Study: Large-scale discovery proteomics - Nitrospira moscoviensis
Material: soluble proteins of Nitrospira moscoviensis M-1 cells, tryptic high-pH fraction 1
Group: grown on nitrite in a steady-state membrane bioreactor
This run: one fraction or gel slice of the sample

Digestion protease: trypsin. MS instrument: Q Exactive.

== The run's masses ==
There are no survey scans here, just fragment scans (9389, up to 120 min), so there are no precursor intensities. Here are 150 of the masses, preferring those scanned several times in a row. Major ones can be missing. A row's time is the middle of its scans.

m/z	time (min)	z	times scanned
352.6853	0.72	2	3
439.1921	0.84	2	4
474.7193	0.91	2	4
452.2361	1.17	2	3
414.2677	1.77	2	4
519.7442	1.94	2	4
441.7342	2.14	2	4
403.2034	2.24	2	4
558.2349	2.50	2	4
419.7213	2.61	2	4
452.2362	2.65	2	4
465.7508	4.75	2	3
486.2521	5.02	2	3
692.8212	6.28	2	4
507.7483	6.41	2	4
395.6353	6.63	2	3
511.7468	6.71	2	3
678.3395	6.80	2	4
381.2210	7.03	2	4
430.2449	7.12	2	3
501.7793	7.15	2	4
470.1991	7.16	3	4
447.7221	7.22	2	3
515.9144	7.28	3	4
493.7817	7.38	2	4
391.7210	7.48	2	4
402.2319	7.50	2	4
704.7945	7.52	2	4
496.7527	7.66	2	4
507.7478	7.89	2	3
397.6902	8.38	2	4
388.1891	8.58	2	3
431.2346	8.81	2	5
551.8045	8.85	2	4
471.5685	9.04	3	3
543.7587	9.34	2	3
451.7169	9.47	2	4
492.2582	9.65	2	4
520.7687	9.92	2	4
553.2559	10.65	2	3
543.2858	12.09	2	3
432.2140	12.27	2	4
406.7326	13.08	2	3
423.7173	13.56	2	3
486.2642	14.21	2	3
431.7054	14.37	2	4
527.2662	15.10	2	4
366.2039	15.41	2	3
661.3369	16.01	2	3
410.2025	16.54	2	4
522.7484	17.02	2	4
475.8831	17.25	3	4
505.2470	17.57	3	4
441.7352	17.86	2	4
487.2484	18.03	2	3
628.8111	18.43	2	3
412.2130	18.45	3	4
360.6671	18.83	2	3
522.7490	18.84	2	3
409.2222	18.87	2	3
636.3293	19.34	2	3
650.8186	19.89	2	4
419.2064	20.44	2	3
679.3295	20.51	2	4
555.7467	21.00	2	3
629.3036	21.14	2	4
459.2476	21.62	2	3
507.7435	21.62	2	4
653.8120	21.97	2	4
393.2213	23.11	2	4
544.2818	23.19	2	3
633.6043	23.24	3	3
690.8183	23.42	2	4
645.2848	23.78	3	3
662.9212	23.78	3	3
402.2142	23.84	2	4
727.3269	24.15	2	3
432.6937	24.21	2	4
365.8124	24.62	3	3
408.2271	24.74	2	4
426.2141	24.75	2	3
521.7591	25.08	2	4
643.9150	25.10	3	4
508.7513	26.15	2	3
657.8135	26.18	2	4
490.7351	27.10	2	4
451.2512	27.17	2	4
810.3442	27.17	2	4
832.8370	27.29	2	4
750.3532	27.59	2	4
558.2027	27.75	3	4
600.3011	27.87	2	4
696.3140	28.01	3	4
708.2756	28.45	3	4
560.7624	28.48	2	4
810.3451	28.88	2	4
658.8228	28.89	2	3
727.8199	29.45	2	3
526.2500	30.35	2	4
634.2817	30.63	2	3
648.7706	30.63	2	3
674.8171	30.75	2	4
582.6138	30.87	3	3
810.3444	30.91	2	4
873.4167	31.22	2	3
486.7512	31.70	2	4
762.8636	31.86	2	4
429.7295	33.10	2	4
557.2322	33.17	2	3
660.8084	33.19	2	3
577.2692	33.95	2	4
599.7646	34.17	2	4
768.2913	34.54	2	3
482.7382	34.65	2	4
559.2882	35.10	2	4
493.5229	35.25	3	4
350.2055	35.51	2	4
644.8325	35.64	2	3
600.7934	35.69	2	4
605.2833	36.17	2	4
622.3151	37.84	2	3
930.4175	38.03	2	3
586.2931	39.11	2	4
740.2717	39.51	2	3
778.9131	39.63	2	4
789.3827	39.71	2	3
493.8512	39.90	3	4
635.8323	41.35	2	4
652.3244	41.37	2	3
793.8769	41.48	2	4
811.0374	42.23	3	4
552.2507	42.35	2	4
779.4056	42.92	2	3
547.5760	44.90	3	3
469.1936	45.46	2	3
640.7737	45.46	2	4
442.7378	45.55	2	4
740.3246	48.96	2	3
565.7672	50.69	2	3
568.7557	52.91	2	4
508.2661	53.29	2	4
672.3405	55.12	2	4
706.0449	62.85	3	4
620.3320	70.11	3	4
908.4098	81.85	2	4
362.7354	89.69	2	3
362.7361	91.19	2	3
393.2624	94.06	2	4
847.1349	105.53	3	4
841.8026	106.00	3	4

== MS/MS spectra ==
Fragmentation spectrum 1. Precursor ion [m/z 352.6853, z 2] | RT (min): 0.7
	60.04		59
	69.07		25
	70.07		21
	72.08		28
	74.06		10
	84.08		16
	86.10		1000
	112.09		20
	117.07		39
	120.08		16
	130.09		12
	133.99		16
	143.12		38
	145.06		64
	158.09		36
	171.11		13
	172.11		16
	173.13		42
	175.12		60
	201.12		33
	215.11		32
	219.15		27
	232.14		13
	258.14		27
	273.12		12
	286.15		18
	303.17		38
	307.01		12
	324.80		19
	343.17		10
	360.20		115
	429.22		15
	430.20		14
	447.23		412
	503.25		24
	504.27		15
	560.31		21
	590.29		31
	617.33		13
Ion assignments: {"a1": 60.04, "imm L/I": 86.10, "imm R-NH3": 112.09, "a2": 117.07, "GI-CO internal": 143.12, "b2": 145.06, "y1-NH3": 158.09, "GI internal": 171.11, "IS-CO internal": 173.13, "y1": 175.12, "IS internal": 201.12, "y2-NH3": 215.11, "y2": 232.14, "b3": 258.14, "SGAG internal": 273.12, "y3-NH3": 286.15, "y3": 303.17, "y4-NH3": 343.17, "y4": 360.20, "y5-H2O": 429.22, "y5-NH3": 430.20, "y5": 447.23, "y6": 560.31, "y7": 617.33}
Best candidate: SGISGAGR
Assignment confidence: high, 99%
Source protein: N-acetyl-gamma-glutamyl-phosphate reductase (argC, A0A0K2GB54)

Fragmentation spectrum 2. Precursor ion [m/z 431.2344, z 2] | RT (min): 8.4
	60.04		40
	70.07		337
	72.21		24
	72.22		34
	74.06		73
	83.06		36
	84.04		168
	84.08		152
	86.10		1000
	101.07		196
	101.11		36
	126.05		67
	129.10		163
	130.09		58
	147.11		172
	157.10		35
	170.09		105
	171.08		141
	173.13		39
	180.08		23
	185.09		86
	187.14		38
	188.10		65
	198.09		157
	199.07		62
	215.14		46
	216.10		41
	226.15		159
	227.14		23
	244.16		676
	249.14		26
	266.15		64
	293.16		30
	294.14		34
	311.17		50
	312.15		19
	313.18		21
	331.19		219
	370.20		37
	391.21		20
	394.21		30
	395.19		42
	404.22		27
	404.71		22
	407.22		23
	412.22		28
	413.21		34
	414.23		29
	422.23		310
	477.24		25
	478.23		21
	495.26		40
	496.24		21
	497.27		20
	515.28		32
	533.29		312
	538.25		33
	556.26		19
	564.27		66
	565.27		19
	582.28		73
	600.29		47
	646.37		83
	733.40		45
Ion assignments: {"imm S": 60.04, "imm P": 70.07, "imm T": 74.06, "imm Q-NH3": 84.04, "imm K-NH3": 84.08, "imm L/I": 86.10, "a1": 101.07, "imm K": 101.11, "y1-H2O": 129.10, "y1-NH3": 130.09, "y1": 147.11, "SP-CO internal": 157.10, "SP internal": 185.09, "LT-CO internal": 187.14, "a2": 188.10, "b2-H2O": 198.09, "b2-NH3": 199.07, "LT internal": 215.14, "b2": 216.10, "y2-H2O": 226.15, "y2-NH3": 227.14, "y2": 244.16, "b3-H2O": 311.17, "b3-NH3": 312.15, "y3-H2O": 313.18, "y3": 331.19, "b4-H2O": 412.22, "prec-H2O^2+": 422.23, "y5-H2O": 515.28, "y5": 533.29, "b6-H2O": 600.29, "y6": 646.37, "y7": 733.40}
Best candidate: QSLTTSPK
Assignment confidence: high, 99%
Source protein: Uncharacterized protein (NITMOv2_4475, A0A0K2GIZ3)

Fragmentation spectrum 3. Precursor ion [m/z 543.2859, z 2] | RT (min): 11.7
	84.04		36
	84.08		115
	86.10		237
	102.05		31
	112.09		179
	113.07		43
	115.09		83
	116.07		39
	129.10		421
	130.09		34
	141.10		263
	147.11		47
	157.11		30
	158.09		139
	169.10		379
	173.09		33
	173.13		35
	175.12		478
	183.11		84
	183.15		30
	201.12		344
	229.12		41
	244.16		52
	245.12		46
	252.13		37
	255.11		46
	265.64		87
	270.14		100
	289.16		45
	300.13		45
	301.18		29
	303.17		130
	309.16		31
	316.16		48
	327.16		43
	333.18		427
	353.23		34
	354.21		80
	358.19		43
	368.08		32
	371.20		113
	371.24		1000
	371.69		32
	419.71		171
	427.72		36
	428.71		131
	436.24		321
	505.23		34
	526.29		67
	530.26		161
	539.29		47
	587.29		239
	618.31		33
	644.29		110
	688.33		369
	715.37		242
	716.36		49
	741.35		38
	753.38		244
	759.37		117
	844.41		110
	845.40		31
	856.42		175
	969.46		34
Ion assignments: {"imm L/I": 86.10, "imm R-NH3": 112.09, "y1-H2O": 157.11, "y1-NH3": 158.09, "y1": 175.12, "y3-NH3": 316.16, "y3": 333.18, "y7^2+": 358.19, "b3": 371.20, "b8^2+": 427.72, "y8^2+": 436.24, "y5": 505.23, "y6": 618.31, "y7": 715.37, "b7": 753.38, "y9-NH3": 969.46}
Best candidate: VDRPLGDTGR
Assignment confidence: high, 99%
Source protein: HEAT repeat domain-containing protein (NITMOv2_4500, A0A0K2GJ22)
Probably mixed in: EVPATGPSGGGR, charge 2, m/z 542.77; its peaks: b2 229.12, y3 289.16, y6 530.26, y7 587.29, y8 688.33, y9 759.37, y10 856.42

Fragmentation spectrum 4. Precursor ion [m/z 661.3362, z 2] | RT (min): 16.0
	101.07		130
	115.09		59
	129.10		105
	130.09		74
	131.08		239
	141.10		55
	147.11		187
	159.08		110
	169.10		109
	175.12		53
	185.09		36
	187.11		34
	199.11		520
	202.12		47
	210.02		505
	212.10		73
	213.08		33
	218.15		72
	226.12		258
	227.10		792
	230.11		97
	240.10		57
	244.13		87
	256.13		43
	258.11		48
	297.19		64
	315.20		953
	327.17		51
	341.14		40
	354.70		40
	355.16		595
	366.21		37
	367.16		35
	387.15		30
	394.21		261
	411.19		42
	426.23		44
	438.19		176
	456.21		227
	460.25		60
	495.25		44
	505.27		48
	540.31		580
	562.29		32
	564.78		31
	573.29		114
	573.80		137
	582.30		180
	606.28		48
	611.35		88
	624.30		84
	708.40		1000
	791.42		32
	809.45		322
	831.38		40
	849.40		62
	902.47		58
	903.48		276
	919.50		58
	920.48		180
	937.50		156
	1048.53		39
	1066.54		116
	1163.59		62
Ion assignments: {"imm Q": 101.07, "y1-H2O": 129.10, "y1-NH3": 130.09, "a2": 131.08, "AP-CO internal": 141.10, "y1": 147.11, "b2": 159.08, "AP internal": 169.10, "TP internal": 199.11, "QT-CO internal": 202.12, "QT-H2O internal": 212.10, "y2": 218.15, "PQ internal": 226.12, "PE internal": 227.10, "QT internal": 230.11, "EQ-H2O internal": 240.10, "b3": 256.13, "EQ internal": 258.11, "y3-H2O": 297.19, "y3": 315.20, "QTP internal": 327.17, "y7^2+": 354.70, "PEQ internal": 355.16, "b4-H2O": 367.16, "PAPQ internal": 394.21, "y4-NH3": 426.23, "PEQT internal": 456.21, "y9-H2O^2+": 460.25, "y5": 540.31, "PAPQPA internal": 562.29, "y11-H2O^2+": 573.29, "y11-H2O^2+ iso1": 573.80, "y11^2+": 582.30, "y6": 611.35, "PEQTPA internal": 624.30, "y7": 708.40, "y8": 809.45, "y9-H2O": 919.50, "y9-NH3": 920.48, "y9": 937.50, "y10-H2O": 1048.53, "y10": 1066.54, "y11": 1163.59}
Best candidate: SAPEQTPAPQPAK
Assignment confidence: high, 99%
Source protein: Chlorite dismutase (cld2, A0A0K2GDB5)

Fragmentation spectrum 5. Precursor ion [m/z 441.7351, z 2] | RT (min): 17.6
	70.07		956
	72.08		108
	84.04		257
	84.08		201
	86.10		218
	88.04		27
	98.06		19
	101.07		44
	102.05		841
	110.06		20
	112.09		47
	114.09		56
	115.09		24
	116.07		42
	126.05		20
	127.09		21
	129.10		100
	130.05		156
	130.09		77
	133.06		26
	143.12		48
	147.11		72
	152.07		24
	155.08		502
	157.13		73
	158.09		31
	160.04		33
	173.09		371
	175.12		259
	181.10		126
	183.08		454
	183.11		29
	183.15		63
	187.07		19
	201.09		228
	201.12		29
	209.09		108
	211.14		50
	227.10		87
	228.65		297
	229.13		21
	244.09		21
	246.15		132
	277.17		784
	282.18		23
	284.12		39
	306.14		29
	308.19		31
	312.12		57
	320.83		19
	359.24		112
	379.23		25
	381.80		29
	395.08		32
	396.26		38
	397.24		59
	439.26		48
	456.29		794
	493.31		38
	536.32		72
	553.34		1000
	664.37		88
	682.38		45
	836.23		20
Ion assignments: {"imm P": 70.07, "imm E-H2O": 84.04, "imm L/I": 86.10, "a1": 102.05, "imm R-NH3": 112.09, "y1-NH3": 158.09, "a2": 173.09, "y1": 175.12, "b2-H2O": 183.08, "PL-CO internal": 183.15, "b2": 201.09, "EP-H2O internal": 209.09, "PL internal": 211.14, "EP internal": 227.10, "y4^2+": 228.65, "y2-NH3": 229.13, "y2": 246.15, "y5^2+": 277.17, "PLA internal": 282.18, "PPL internal": 308.19, "b3-H2O": 312.12, "y3": 359.24, "PPLA internal": 379.23, "y4-NH3": 439.26, "y4": 456.29, "y5-NH3": 536.32, "y5": 553.34, "y6-H2O": 664.37, "y6": 682.38}
Best candidate: EAEPPLAR
Assignment confidence: high, 99%
Source protein: Uncharacterized protein (NITMOv2_1058, A0A0K2G9F8)

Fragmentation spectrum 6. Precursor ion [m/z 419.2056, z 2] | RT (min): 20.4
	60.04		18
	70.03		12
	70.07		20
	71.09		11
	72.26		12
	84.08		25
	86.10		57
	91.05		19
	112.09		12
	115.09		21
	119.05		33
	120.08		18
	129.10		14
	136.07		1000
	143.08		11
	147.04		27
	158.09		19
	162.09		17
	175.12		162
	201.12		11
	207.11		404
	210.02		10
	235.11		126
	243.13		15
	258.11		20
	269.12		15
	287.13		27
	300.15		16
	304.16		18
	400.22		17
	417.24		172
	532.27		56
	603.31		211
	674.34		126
Ion assignments: {"imm L/I": 86.10, "imm R-NH3": 112.09, "AA-CO internal": 115.09, "imm Y": 136.07, "AA internal": 143.08, "y1-NH3": 158.09, "y1": 175.12, "a2": 207.11, "b2": 235.11, "LE internal": 243.13, "AAD internal": 258.11, "y2-NH3": 287.13, "ADL internal": 300.15, "y2": 304.16, "y3-NH3": 400.22, "y3": 417.24, "y4": 532.27, "y5": 603.31, "y6": 674.34}
Best candidate: YAADLER
Assignment confidence: high, 99%
Source protein: Peptidase M48 domain-containing protein (NITMOv2_1069, A0A0K2G986)

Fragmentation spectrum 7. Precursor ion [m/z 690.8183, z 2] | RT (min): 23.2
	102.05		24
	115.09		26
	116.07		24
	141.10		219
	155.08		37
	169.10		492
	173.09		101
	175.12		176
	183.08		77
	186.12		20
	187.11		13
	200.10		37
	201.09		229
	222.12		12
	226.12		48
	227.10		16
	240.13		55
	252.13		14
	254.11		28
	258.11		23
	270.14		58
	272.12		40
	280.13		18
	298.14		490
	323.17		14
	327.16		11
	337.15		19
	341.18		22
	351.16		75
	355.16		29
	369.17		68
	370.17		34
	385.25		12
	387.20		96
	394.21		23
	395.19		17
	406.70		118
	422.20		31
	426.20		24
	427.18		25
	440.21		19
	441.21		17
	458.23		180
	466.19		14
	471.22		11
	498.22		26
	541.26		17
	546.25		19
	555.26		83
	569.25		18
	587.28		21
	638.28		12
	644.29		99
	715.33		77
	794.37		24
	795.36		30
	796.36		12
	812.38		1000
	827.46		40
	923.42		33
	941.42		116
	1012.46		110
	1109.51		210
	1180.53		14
Ion assignments: {"a1": 102.05, "AP-CO internal": 141.10, "AP internal": 169.10, "a2": 173.09, "y1": 175.12, "b2-H2O": 183.08, "b2": 201.09, "PAG internal": 226.12, "EP internal": 227.10, "AAP internal": 240.13, "b3-H2O": 254.11, "AGE internal": 258.11, "b3": 272.12, "PAE-H2O internal": 280.13, "PAE internal": 298.14, "a4": 341.18, "b4-H2O": 351.16, "EPAG internal": 355.16, "b4": 369.17, "y3-NH3": 370.17, "y3": 387.20, "PAEP internal": 395.19, "y8^2+": 406.70, "b5-H2O": 422.20, "PAGEA internal": 426.20, "b5": 440.21, "y4-NH3": 441.21, "y4": 458.23, "y9^2+": 471.22, "y10-NH3^2+": 498.22, "a6": 541.26, "y11-H2O^2+": 546.25, "y11^2+": 555.26, "b6": 569.25, "y5": 587.28, "y6": 644.29, "y7": 715.33, "y8-NH3": 795.36, "y8": 812.38, "y9": 941.42, "y10": 1012.46, "y11": 1109.51}
Best candidate: EAAPAEPAGEAPDR
Assignment confidence: high, 99%
Source protein: Putative Tol-Pal system protein YbgF (Modular protein) (NITMOv2_3694, A0A0K2GGL8)

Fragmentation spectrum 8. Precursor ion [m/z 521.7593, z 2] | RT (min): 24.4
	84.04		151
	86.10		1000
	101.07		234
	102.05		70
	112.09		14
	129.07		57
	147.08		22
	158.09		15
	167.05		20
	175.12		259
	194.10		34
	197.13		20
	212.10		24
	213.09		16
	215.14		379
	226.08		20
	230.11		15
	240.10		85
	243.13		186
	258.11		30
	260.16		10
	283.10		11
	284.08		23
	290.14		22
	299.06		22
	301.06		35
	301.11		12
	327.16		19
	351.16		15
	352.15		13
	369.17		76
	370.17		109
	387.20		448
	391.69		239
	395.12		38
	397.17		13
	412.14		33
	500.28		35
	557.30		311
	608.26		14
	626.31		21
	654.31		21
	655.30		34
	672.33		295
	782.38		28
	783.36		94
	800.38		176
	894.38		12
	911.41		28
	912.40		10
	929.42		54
Ion assignments: {"imm E-H2O": 84.04, "imm L/I": 86.10, "imm Q": 101.07, "a1": 102.05, "imm R-NH3": 112.09, "y1-NH3": 158.09, "y1": 175.12, "PD internal": 213.09, "a2": 230.11, "b2-H2O": 240.10, "b2": 258.11, "y2": 290.14, "y3-NH3": 370.17, "y3": 387.20, "y4": 500.28}
Best candidate: EQGIDLPDR
Assignment confidence: medium, 70%
Could also be: EQIGDLPDR, very low, 25%
Two adjacent residues could be the other way round.
Source protein: Uncharacterized protein (NITMOv2_0613, A0A0K2G868), if the peptide is right

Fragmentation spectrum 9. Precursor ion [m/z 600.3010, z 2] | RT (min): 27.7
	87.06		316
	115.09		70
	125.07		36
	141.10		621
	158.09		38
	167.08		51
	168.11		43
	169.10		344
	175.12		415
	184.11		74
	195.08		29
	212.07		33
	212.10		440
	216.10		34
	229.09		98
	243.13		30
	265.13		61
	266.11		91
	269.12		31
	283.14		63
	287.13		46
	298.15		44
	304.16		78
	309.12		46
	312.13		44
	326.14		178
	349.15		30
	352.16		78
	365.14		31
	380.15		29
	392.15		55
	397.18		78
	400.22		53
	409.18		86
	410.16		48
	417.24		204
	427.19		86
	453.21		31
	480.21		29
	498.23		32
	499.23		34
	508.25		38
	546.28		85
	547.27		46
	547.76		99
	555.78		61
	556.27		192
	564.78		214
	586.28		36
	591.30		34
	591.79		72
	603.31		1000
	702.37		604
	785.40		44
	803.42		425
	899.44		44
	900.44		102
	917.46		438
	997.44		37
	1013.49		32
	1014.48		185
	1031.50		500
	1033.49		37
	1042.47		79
Ion assignments: {"imm N": 87.06, "a2": 141.10, "y1-NH3": 158.09, "b2": 169.10, "y1": 175.12, "PN-CO internal": 184.11, "PN internal": 212.10, "NT internal": 216.10, "NN internal": 229.09, "EL internal": 243.13, "b3-H2O": 265.13, "b3-NH3": 266.11, "b3": 283.14, "y2-NH3": 287.13, "y2": 304.16, "PNN internal": 326.14, "b4-NH3": 380.15, "b4": 397.18, "y3-NH3": 400.22, "y3": 417.24, "PNNT internal": 427.19, "b5-H2O": 480.21, "b5": 498.23, "y4": 546.28, "y10-H2O^2+": 555.78, "y10-NH3^2+": 556.27, "y10^2+": 564.78, "y5-NH3": 586.28, "prec-H2O^2+": 591.30, "prec-NH3^2+": 591.79, "y5": 603.31, "y6": 702.37, "y7": 803.42, "y8-NH3": 900.44, "y8": 917.46, "y9-H2O": 1013.49, "y9-NH3": 1014.48, "y9": 1031.50}
Best candidate: APNNTVGELER
Assignment confidence: high, 99%
Source protein: Small ribosomal subunit protein bS6 (rpsF, A0A0K2G8Z5)

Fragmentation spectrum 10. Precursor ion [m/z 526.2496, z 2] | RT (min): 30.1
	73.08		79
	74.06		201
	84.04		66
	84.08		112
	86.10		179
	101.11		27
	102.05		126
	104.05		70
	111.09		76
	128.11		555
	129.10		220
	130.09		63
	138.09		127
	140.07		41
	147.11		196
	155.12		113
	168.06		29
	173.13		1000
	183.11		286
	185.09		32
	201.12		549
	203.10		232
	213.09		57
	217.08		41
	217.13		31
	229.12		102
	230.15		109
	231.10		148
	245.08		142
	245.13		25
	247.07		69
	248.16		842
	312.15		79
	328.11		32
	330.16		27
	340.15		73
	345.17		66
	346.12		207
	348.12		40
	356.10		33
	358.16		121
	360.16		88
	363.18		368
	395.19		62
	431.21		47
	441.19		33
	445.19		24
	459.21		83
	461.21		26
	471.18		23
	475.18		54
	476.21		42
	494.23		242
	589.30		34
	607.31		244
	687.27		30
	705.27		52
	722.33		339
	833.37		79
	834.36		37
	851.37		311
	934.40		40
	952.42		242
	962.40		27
Ion assignments: {"imm T": 74.06, "imm E-H2O": 84.04, "imm K-NH3": 84.08, "imm L/I": 86.10, "imm K": 101.11, "imm E": 102.05, "imm M": 104.05, "y1-H2O": 129.10, "y1-NH3": 130.09, "y1": 147.11, "a2": 173.13, "b2-H2O": 183.11, "b2": 201.12, "TE-CO internal": 203.10, "TE-H2O internal": 213.09, "DT internal": 217.08, "LM-CO internal": 217.13, "DL internal": 229.12, "y2-H2O": 230.15, "TE internal": 231.10, "ED internal": 245.08, "LM internal": 245.13, "MD internal": 247.07, "y2": 248.16, "b3-H2O": 312.15, "TED-H2O internal": 328.11, "b3": 330.16, "EDL-H2O internal": 340.15, "y3-H2O": 345.17, "TED internal": 346.12, "MDT internal": 348.12, "EDL internal": 358.16, "DLM internal": 360.16, "y3": 363.18, "b4": 445.19, "TEDL internal": 459.21, "LMDT internal": 461.21, "DLMD internal": 475.18, "y4-H2O": 476.21, "y4": 494.23, "y5-H2O": 589.30, "y5": 607.31, "y6": 722.33, "y7-H2O": 833.37, "y7-NH3": 834.36, "y7": 851.37, "y8": 952.42}
Best candidate: VTEDLMDTK
Assignment confidence: high, 99%
Source protein: Uncharacterized protein (NITMOv2_1266, A0A0K2G9Z6)

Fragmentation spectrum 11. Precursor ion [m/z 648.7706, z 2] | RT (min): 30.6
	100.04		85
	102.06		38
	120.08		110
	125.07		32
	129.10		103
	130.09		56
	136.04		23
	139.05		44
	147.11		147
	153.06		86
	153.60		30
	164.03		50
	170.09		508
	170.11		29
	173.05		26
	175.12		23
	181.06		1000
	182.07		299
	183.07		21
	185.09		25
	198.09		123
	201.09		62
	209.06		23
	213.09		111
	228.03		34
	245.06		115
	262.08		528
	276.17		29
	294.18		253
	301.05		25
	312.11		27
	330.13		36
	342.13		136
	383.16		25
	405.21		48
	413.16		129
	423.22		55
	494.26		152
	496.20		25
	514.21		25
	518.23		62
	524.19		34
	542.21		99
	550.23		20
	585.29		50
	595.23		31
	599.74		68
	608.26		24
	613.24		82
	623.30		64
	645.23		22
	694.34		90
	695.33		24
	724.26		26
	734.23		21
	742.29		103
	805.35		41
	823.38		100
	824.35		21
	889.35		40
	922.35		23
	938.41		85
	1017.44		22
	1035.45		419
Ion assignments: {"imm E": 102.06, "imm F": 120.08, "y1-H2O": 129.10, "y1-NH3": 130.09, "y1": 147.11, "b2-CH4SO": 198.09, "b2-NH3": 245.06, "b2": 262.08, "y2-H2O": 276.17, "y2": 294.18, "EAE-H2O internal": 312.11, "EAE internal": 330.13, "PDE internal": 342.13, "y3-H2O": 405.21, "PDEA internal": 413.16, "y3": 423.22, "y4": 494.26, "y9^2+": 518.23, "PDEAE internal": 542.21, "PDEAEA internal": 613.24, "y5": 623.30, "y6": 694.34, "y7": 823.38, "y8": 938.41, "y9-H2O": 1017.44, "y9": 1035.45}
Best candidate: NM(ox)PDEAEAEFK
Assignment confidence: high, 99%
Source protein: Uncharacterized protein (NITMOv2_3620, A0A0K2GHC3)

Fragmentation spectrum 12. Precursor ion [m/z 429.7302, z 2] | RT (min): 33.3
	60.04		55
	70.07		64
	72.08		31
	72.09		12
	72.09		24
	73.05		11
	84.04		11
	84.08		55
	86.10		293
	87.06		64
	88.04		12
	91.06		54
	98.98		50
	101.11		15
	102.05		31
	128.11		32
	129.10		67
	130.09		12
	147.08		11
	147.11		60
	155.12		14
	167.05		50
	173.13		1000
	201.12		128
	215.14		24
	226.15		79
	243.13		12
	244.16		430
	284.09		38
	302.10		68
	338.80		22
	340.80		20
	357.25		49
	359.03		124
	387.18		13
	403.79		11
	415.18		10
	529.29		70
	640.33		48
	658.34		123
Ion assignments: {"a1": 60.04, "imm P": 70.07, "imm E-H2O": 84.04, "imm K-NH3": 84.08, "imm L/I": 86.10, "imm D": 88.04, "imm K": 101.11, "imm E": 102.05, "y1-H2O": 129.10, "y1-NH3": 130.09, "y1": 147.11, "a2": 173.13, "b2": 201.12, "LE-CO internal": 215.14, "y2-H2O": 226.15, "LE internal": 243.13, "y2": 244.16, "EGD-H2O internal": 284.09, "EGD internal": 302.10, "y3": 357.25, "b4": 387.18, "LEGD internal": 415.18, "y5": 529.29, "y6-H2O": 640.33, "y6": 658.34}
Best candidate: SLEGDLPK
Assignment confidence: high, 99%
Source protein: Glycine--tRNA ligase beta subunit (glyS, A0A0K2GG37)

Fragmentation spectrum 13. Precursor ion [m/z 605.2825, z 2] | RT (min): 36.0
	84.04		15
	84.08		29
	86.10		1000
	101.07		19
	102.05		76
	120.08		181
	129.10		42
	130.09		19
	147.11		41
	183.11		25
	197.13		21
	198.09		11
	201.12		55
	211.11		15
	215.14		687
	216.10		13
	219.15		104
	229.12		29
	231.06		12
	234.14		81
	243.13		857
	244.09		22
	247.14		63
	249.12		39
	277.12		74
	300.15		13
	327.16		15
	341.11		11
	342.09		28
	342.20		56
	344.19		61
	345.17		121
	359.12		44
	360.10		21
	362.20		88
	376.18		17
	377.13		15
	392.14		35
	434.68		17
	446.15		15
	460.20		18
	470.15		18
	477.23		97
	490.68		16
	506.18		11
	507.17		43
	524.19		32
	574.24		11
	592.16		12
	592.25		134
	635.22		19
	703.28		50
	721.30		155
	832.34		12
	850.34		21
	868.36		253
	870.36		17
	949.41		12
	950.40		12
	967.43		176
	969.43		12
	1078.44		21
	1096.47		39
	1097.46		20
Ion assignments: {"imm E-H2O": 84.04, "imm K-NH3": 84.08, "imm L/I": 86.10, "imm Q": 101.07, "imm E": 102.05, "imm F": 120.08, "y1-H2O": 129.10, "y1-NH3": 130.09, "y1": 147.11, "QS-H2O internal": 198.09, "EV-CO internal": 201.12, "EV-H2O internal": 211.11, "a2": 215.14, "QS internal": 216.10, "VF-CO internal": 219.15, "EV internal": 229.12, "DD internal": 231.06, "y2": 234.14, "b2": 243.13, "DQ internal": 244.09, "VF internal": 247.14, "FE-CO internal": 249.12, "FE internal": 277.12, "EDD-H2O internal": 342.09, "b3": 342.20, "y3-H2O": 344.19, "y3-NH3": 345.17, "DDQ internal": 359.12, "EDD internal": 360.10, "y3": 362.20, "EVF internal": 376.18, "FED internal": 392.14, "y7^2+": 434.68, "DDQS internal": 446.15, "y4-NH3": 460.20, "y4": 477.23, "FEDD internal": 507.17, "y5-H2O": 574.24, "y5": 592.25, "y6-H2O": 703.28, "y6": 721.30, "y7": 868.36, "y8-H2O": 949.41, "y8-NH3": 950.40, "y8": 967.43, "y9": 1096.47}
Best candidate: IEVFEDDQSK
Assignment confidence: high, 99%
Source protein: Sulfatase-modifying factor enzyme-like domain-containing protein (NITMOv2_3647, A0A0K2GGS3)

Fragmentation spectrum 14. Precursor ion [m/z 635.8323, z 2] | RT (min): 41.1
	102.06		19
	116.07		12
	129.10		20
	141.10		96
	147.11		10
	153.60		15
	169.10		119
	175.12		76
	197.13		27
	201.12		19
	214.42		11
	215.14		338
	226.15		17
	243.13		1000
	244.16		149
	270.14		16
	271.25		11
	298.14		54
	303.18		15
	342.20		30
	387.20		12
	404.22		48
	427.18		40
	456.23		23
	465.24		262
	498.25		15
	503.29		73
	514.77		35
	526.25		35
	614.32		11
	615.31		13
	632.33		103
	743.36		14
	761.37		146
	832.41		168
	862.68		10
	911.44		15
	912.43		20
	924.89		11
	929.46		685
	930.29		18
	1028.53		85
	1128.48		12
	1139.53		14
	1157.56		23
Ion assignments: {"imm E": 102.06, "PA-CO internal": 141.10, "PA internal": 169.10, "y1": 175.12, "VP internal": 197.13, "VT internal": 201.12, "a2": 215.14, "b2": 243.13, "PAE internal": 298.14, "y2": 303.18, "b3": 342.20, "y3-NH3": 387.20, "y3": 404.22, "PAEE internal": 427.18, "y8-H2O^2+": 456.23, "y8^2+": 465.24, "y4": 503.29, "y9^2+": 514.77, "PAEEV internal": 526.25, "y5-H2O": 614.32, "y5-NH3": 615.31, "y5": 632.33, "y6-H2O": 743.36, "y6": 761.37, "y7": 832.41, "y8": 929.46, "y9": 1028.53, "y10": 1157.56}
Best candidate: IEVPAEEVTQR
Assignment confidence: high, 99%
Source protein: Trigger factor (tig, A0A0K2G6S9)

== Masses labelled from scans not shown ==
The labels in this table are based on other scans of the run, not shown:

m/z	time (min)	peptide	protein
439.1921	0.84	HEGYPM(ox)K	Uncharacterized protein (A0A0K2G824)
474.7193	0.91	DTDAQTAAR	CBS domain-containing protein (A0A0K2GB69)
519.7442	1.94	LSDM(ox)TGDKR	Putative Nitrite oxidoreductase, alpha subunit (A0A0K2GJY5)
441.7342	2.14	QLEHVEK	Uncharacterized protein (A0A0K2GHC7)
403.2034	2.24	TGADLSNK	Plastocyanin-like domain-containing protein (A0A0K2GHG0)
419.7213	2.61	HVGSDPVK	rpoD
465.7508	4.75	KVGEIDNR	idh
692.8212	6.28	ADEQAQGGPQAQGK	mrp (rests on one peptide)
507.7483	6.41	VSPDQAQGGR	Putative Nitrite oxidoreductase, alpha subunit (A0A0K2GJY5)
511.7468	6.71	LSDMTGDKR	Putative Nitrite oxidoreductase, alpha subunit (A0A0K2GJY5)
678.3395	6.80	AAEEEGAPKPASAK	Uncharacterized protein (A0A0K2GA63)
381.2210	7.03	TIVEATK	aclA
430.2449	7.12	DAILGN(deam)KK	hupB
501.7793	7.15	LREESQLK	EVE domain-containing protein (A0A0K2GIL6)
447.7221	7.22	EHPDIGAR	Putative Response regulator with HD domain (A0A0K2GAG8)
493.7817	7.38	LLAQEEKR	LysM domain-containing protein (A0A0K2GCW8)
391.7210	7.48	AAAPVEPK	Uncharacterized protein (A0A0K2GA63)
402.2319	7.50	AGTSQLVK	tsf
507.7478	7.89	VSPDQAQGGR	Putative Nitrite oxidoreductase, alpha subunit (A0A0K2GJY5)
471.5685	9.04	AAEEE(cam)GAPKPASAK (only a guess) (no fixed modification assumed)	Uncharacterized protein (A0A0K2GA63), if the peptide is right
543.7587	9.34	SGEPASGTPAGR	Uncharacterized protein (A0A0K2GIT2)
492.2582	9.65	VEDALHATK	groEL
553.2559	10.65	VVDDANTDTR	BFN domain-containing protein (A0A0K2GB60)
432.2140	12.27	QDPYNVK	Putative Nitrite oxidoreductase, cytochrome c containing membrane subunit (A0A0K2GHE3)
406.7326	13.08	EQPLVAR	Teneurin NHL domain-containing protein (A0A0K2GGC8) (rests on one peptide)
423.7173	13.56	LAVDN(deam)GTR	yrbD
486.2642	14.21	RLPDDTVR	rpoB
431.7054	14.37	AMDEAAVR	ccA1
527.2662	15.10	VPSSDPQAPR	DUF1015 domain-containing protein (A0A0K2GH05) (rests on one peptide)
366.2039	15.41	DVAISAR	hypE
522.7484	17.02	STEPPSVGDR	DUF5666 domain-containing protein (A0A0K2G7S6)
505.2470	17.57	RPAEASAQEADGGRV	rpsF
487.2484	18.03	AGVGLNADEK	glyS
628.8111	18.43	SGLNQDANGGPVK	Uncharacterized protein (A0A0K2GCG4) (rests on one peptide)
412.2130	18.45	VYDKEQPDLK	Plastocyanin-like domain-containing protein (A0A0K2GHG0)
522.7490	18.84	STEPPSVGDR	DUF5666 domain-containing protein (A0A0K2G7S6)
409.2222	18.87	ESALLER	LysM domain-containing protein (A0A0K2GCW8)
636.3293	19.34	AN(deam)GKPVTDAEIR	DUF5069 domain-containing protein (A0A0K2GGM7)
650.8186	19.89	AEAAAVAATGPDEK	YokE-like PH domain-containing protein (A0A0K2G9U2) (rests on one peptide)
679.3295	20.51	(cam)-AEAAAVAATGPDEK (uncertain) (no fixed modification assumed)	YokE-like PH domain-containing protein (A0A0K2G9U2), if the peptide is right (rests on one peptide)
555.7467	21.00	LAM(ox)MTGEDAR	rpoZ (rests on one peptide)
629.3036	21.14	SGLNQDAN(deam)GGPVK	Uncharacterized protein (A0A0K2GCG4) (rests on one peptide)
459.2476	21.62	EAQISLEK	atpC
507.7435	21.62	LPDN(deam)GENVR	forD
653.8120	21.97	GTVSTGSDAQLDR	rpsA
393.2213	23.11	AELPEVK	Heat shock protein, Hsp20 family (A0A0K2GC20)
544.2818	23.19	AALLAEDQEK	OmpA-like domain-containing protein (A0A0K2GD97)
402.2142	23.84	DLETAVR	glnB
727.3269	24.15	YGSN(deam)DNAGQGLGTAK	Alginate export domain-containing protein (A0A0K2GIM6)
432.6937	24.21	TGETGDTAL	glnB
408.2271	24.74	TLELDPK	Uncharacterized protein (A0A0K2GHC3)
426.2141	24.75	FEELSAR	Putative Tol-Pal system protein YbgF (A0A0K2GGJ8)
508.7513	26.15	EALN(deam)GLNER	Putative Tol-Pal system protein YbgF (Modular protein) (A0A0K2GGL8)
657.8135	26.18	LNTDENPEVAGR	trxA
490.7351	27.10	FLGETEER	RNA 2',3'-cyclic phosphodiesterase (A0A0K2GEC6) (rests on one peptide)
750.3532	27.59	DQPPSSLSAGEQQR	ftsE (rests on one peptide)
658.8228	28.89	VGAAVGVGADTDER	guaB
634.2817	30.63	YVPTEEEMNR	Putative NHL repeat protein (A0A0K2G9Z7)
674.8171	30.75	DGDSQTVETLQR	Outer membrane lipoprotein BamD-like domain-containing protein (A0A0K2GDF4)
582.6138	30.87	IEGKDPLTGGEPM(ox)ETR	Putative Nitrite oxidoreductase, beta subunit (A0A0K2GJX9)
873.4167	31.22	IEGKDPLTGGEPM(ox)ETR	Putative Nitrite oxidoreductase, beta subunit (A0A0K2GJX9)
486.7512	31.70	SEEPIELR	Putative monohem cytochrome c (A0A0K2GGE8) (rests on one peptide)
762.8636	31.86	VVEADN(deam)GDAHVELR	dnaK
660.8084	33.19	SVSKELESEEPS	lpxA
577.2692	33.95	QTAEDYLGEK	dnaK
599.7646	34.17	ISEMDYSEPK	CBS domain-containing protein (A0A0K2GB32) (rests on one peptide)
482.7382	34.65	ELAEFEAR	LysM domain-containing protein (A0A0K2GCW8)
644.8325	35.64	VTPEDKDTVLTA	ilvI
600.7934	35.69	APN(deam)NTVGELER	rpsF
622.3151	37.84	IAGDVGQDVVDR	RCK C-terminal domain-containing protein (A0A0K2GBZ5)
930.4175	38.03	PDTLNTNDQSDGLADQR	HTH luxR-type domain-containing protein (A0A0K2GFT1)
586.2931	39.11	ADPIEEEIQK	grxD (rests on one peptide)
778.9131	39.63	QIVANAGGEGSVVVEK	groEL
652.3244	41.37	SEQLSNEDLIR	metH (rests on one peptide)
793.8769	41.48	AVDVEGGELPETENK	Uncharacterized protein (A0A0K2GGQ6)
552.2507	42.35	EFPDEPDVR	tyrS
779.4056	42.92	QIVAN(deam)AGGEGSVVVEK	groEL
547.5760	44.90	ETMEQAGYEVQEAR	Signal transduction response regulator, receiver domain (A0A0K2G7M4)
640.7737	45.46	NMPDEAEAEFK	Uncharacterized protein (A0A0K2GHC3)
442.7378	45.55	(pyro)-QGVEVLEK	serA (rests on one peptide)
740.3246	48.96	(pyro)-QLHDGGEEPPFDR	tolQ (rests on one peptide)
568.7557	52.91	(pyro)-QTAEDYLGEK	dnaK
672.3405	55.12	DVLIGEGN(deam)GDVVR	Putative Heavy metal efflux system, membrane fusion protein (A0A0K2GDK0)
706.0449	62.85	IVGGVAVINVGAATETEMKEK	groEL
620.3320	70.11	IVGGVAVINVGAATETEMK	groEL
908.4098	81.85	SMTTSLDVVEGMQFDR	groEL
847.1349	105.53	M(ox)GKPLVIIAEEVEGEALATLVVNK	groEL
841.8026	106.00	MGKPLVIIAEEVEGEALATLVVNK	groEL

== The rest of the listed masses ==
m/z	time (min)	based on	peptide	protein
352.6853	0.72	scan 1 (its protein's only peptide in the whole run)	SGISGAGR	argC (rests on one peptide)
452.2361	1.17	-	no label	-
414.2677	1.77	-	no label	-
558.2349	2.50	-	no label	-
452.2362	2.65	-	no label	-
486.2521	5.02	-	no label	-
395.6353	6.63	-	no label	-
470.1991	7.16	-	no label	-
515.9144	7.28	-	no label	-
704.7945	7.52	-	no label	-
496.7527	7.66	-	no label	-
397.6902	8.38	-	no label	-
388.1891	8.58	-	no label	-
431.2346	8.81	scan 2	QSLTTSPK	Uncharacterized protein (A0A0K2GIZ3)
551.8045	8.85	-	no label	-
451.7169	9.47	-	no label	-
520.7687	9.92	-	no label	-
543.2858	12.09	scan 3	VDRPLGDTGR	HEAT repeat domain-containing protein (A0A0K2GJ22)
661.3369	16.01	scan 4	SAPEQTPAPQPAK	cld2
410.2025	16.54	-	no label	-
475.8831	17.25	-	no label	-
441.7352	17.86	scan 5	EAEPPLAR	Uncharacterized protein (A0A0K2G9F8)
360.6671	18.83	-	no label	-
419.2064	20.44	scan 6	YAADLER	Peptidase M48 domain-containing protein (A0A0K2G986)
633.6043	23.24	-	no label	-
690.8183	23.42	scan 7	EAAPAEPAGEAPDR	Putative Tol-Pal system protein YbgF (Modular protein) (A0A0K2GGL8)
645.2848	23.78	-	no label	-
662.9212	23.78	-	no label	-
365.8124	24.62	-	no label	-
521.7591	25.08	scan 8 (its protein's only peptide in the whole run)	EQGIDLPDR (uncertain)	Uncharacterized protein (A0A0K2G868), if the peptide is right (rests on one peptide)
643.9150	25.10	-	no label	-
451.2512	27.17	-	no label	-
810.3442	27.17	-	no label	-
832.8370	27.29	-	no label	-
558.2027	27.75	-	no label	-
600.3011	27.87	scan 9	APNNTVGELER	rpsF
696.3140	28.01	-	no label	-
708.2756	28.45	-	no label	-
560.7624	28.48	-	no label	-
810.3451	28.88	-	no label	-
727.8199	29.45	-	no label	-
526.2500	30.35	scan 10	VTEDLMDTK	Uncharacterized protein (A0A0K2G9Z6)
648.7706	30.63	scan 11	NM(ox)PDEAEAEFK	Uncharacterized protein (A0A0K2GHC3)
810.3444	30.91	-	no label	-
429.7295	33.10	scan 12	SLEGDLPK	glyS
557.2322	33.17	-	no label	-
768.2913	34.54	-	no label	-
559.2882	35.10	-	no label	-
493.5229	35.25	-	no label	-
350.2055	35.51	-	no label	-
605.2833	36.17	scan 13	IEVFEDDQSK	Sulfatase-modifying factor enzyme-like domain-containing protein (A0A0K2GGS3)
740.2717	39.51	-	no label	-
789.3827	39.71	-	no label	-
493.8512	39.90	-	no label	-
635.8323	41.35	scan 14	IEVPAEEVTQR	tig
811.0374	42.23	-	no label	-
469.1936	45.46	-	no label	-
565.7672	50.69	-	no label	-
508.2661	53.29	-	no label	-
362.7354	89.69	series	probably an ethoxylated polymer, one of a series 44.026 Da apart in neutral mass	-
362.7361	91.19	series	probably an ethoxylated polymer, one of a series 44.026 Da apart in neutral mass	-
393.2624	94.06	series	probably an ethoxylated polymer, one of a series 44.026 Da apart in neutral mass	-

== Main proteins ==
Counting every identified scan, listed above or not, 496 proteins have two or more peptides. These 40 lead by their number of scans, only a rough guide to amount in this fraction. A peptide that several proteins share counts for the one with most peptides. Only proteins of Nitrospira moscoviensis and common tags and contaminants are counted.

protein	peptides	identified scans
Chaperonin GroEL (groEL, A0A0K2G9S5)	29	130
Putative Nitrite oxidoreductase, alpha subunit (NITMOv2_4538, A0A0K2GJY5)	21	57
Chaperone protein DnaK (dnaK, A0A0K2GDF1)	15	55
Putative Nitrite oxidoreductase, membrane subunit (NITMOv2_3624, A0A0K2GGE5)	3	42
Putative Tol-Pal system protein YbgF (Modular protein) (NITMOv2_3694, A0A0K2GGL8)	18	34
Plastocyanin-like domain-containing protein (NITMOv2_3660, A0A0K2GHG0)	14	30
Glutamine synthetase (glnA, A0A0K2G9R8)	8	29
Uncharacterized protein (NITMOv2_1336, A0A0K2GA63)	3	24
Pyruvate, phosphate dikinase (ppdK, A0A0K2GF53)	9	23
LysM domain-containing protein (NITMOv2_2298, A0A0K2GCW8)	10	20
Multifunctional fusion protein (rplJL, A0A0K2G9H7)	7	20
Uncharacterized protein (NITMOv2_0568, A0A0K2G824)	6	20
Putative Nitrite oxidoreductase, cytochrome c containing membrane subunit (NITMOv2_3640, A0A0K2GHE3)	6	19
Putative Nitrite oxidoreductase, beta subunit (NITMOv2_4533, A0A0K2GJX9)	5	18
OmpA-like domain-containing protein (NITMOv2_2507, A0A0K2GD97)	11	17
Putative dihem cytochrome c (NITMOv2_0741, A0A0K2G990)	10	17
DNA-directed RNA polymerase subunit beta' (rpoC, A0A0K2G9J9)	10	15
Rhamnogalacturonan lyase domain-containing protein (NITMOv2_3655, A0A0K2GHF5)	8	15
Uncharacterized protein (NITMOv2_3620, A0A0K2GHC3)	6	15
Uncharacterized protein (NITMOv2_1768, A0A0K2GB67)	5	15
Lon protease (lon, A0A0K2GGH6)	9	14
DNA-directed RNA polymerase subunit beta (rpoB, A0A0K2GAJ6)	8	14
DNA-directed RNA polymerase subunit alpha (rpoA, A0A0K2G9L2)	7	14
Trigger factor (tig, A0A0K2G6S9)	5	14
Small ribosomal subunit protein bS6 (rpsF, A0A0K2G8Z5)	3	14
Thioredoxin (trxA, A0A0K2GBA9)	2	14
Isocitrate dehydrogenase [NADP] (idh, A0A0K2G8E9)	10	13
Uncharacterized protein (NITMOv2_0954, A0A0K2G8V4)	8	13
Small ribosomal subunit protein bS1 (rpsA, A0A0K2G782)	6	13
Putative Ferredoxin-NADP(+) reductase (NITMOv2_2087, A0A0K2GCC5)	5	13
Elongation factor Ts (tsf, A0A0K2GC36)	8	12
ATP synthase subunit b (atpF, A0A0K2GI75)	8	12
DNA gyrase subunit A (gyrA, A0A0K2G694)	7	12
Putative Heavy metal efflux system, membrane fusion protein (NITMOv2_2615, A0A0K2GDK0)	6	12
Light-independent protochlorophyllide reductase subunit B-like C-terminal domain-containing protein (NITMOv2_0362, A0A0K2G763)	6	12
Nitrogen regulatory protein PII (glnB, A0A0K2G9Q0)	6	12
CBS domain-containing protein (NITMOv2_1775, A0A0K2GB69)	3	12
Iron-sulfur cluster insertion protein ErpA 2 (erpA, A0A0K2GHP6)	3	12
Ribonuclease Y (rny, A0A0K2GHX4)	10	11
Chaperone protein ClpB (clpB, A0A0K2GCG7)	8	11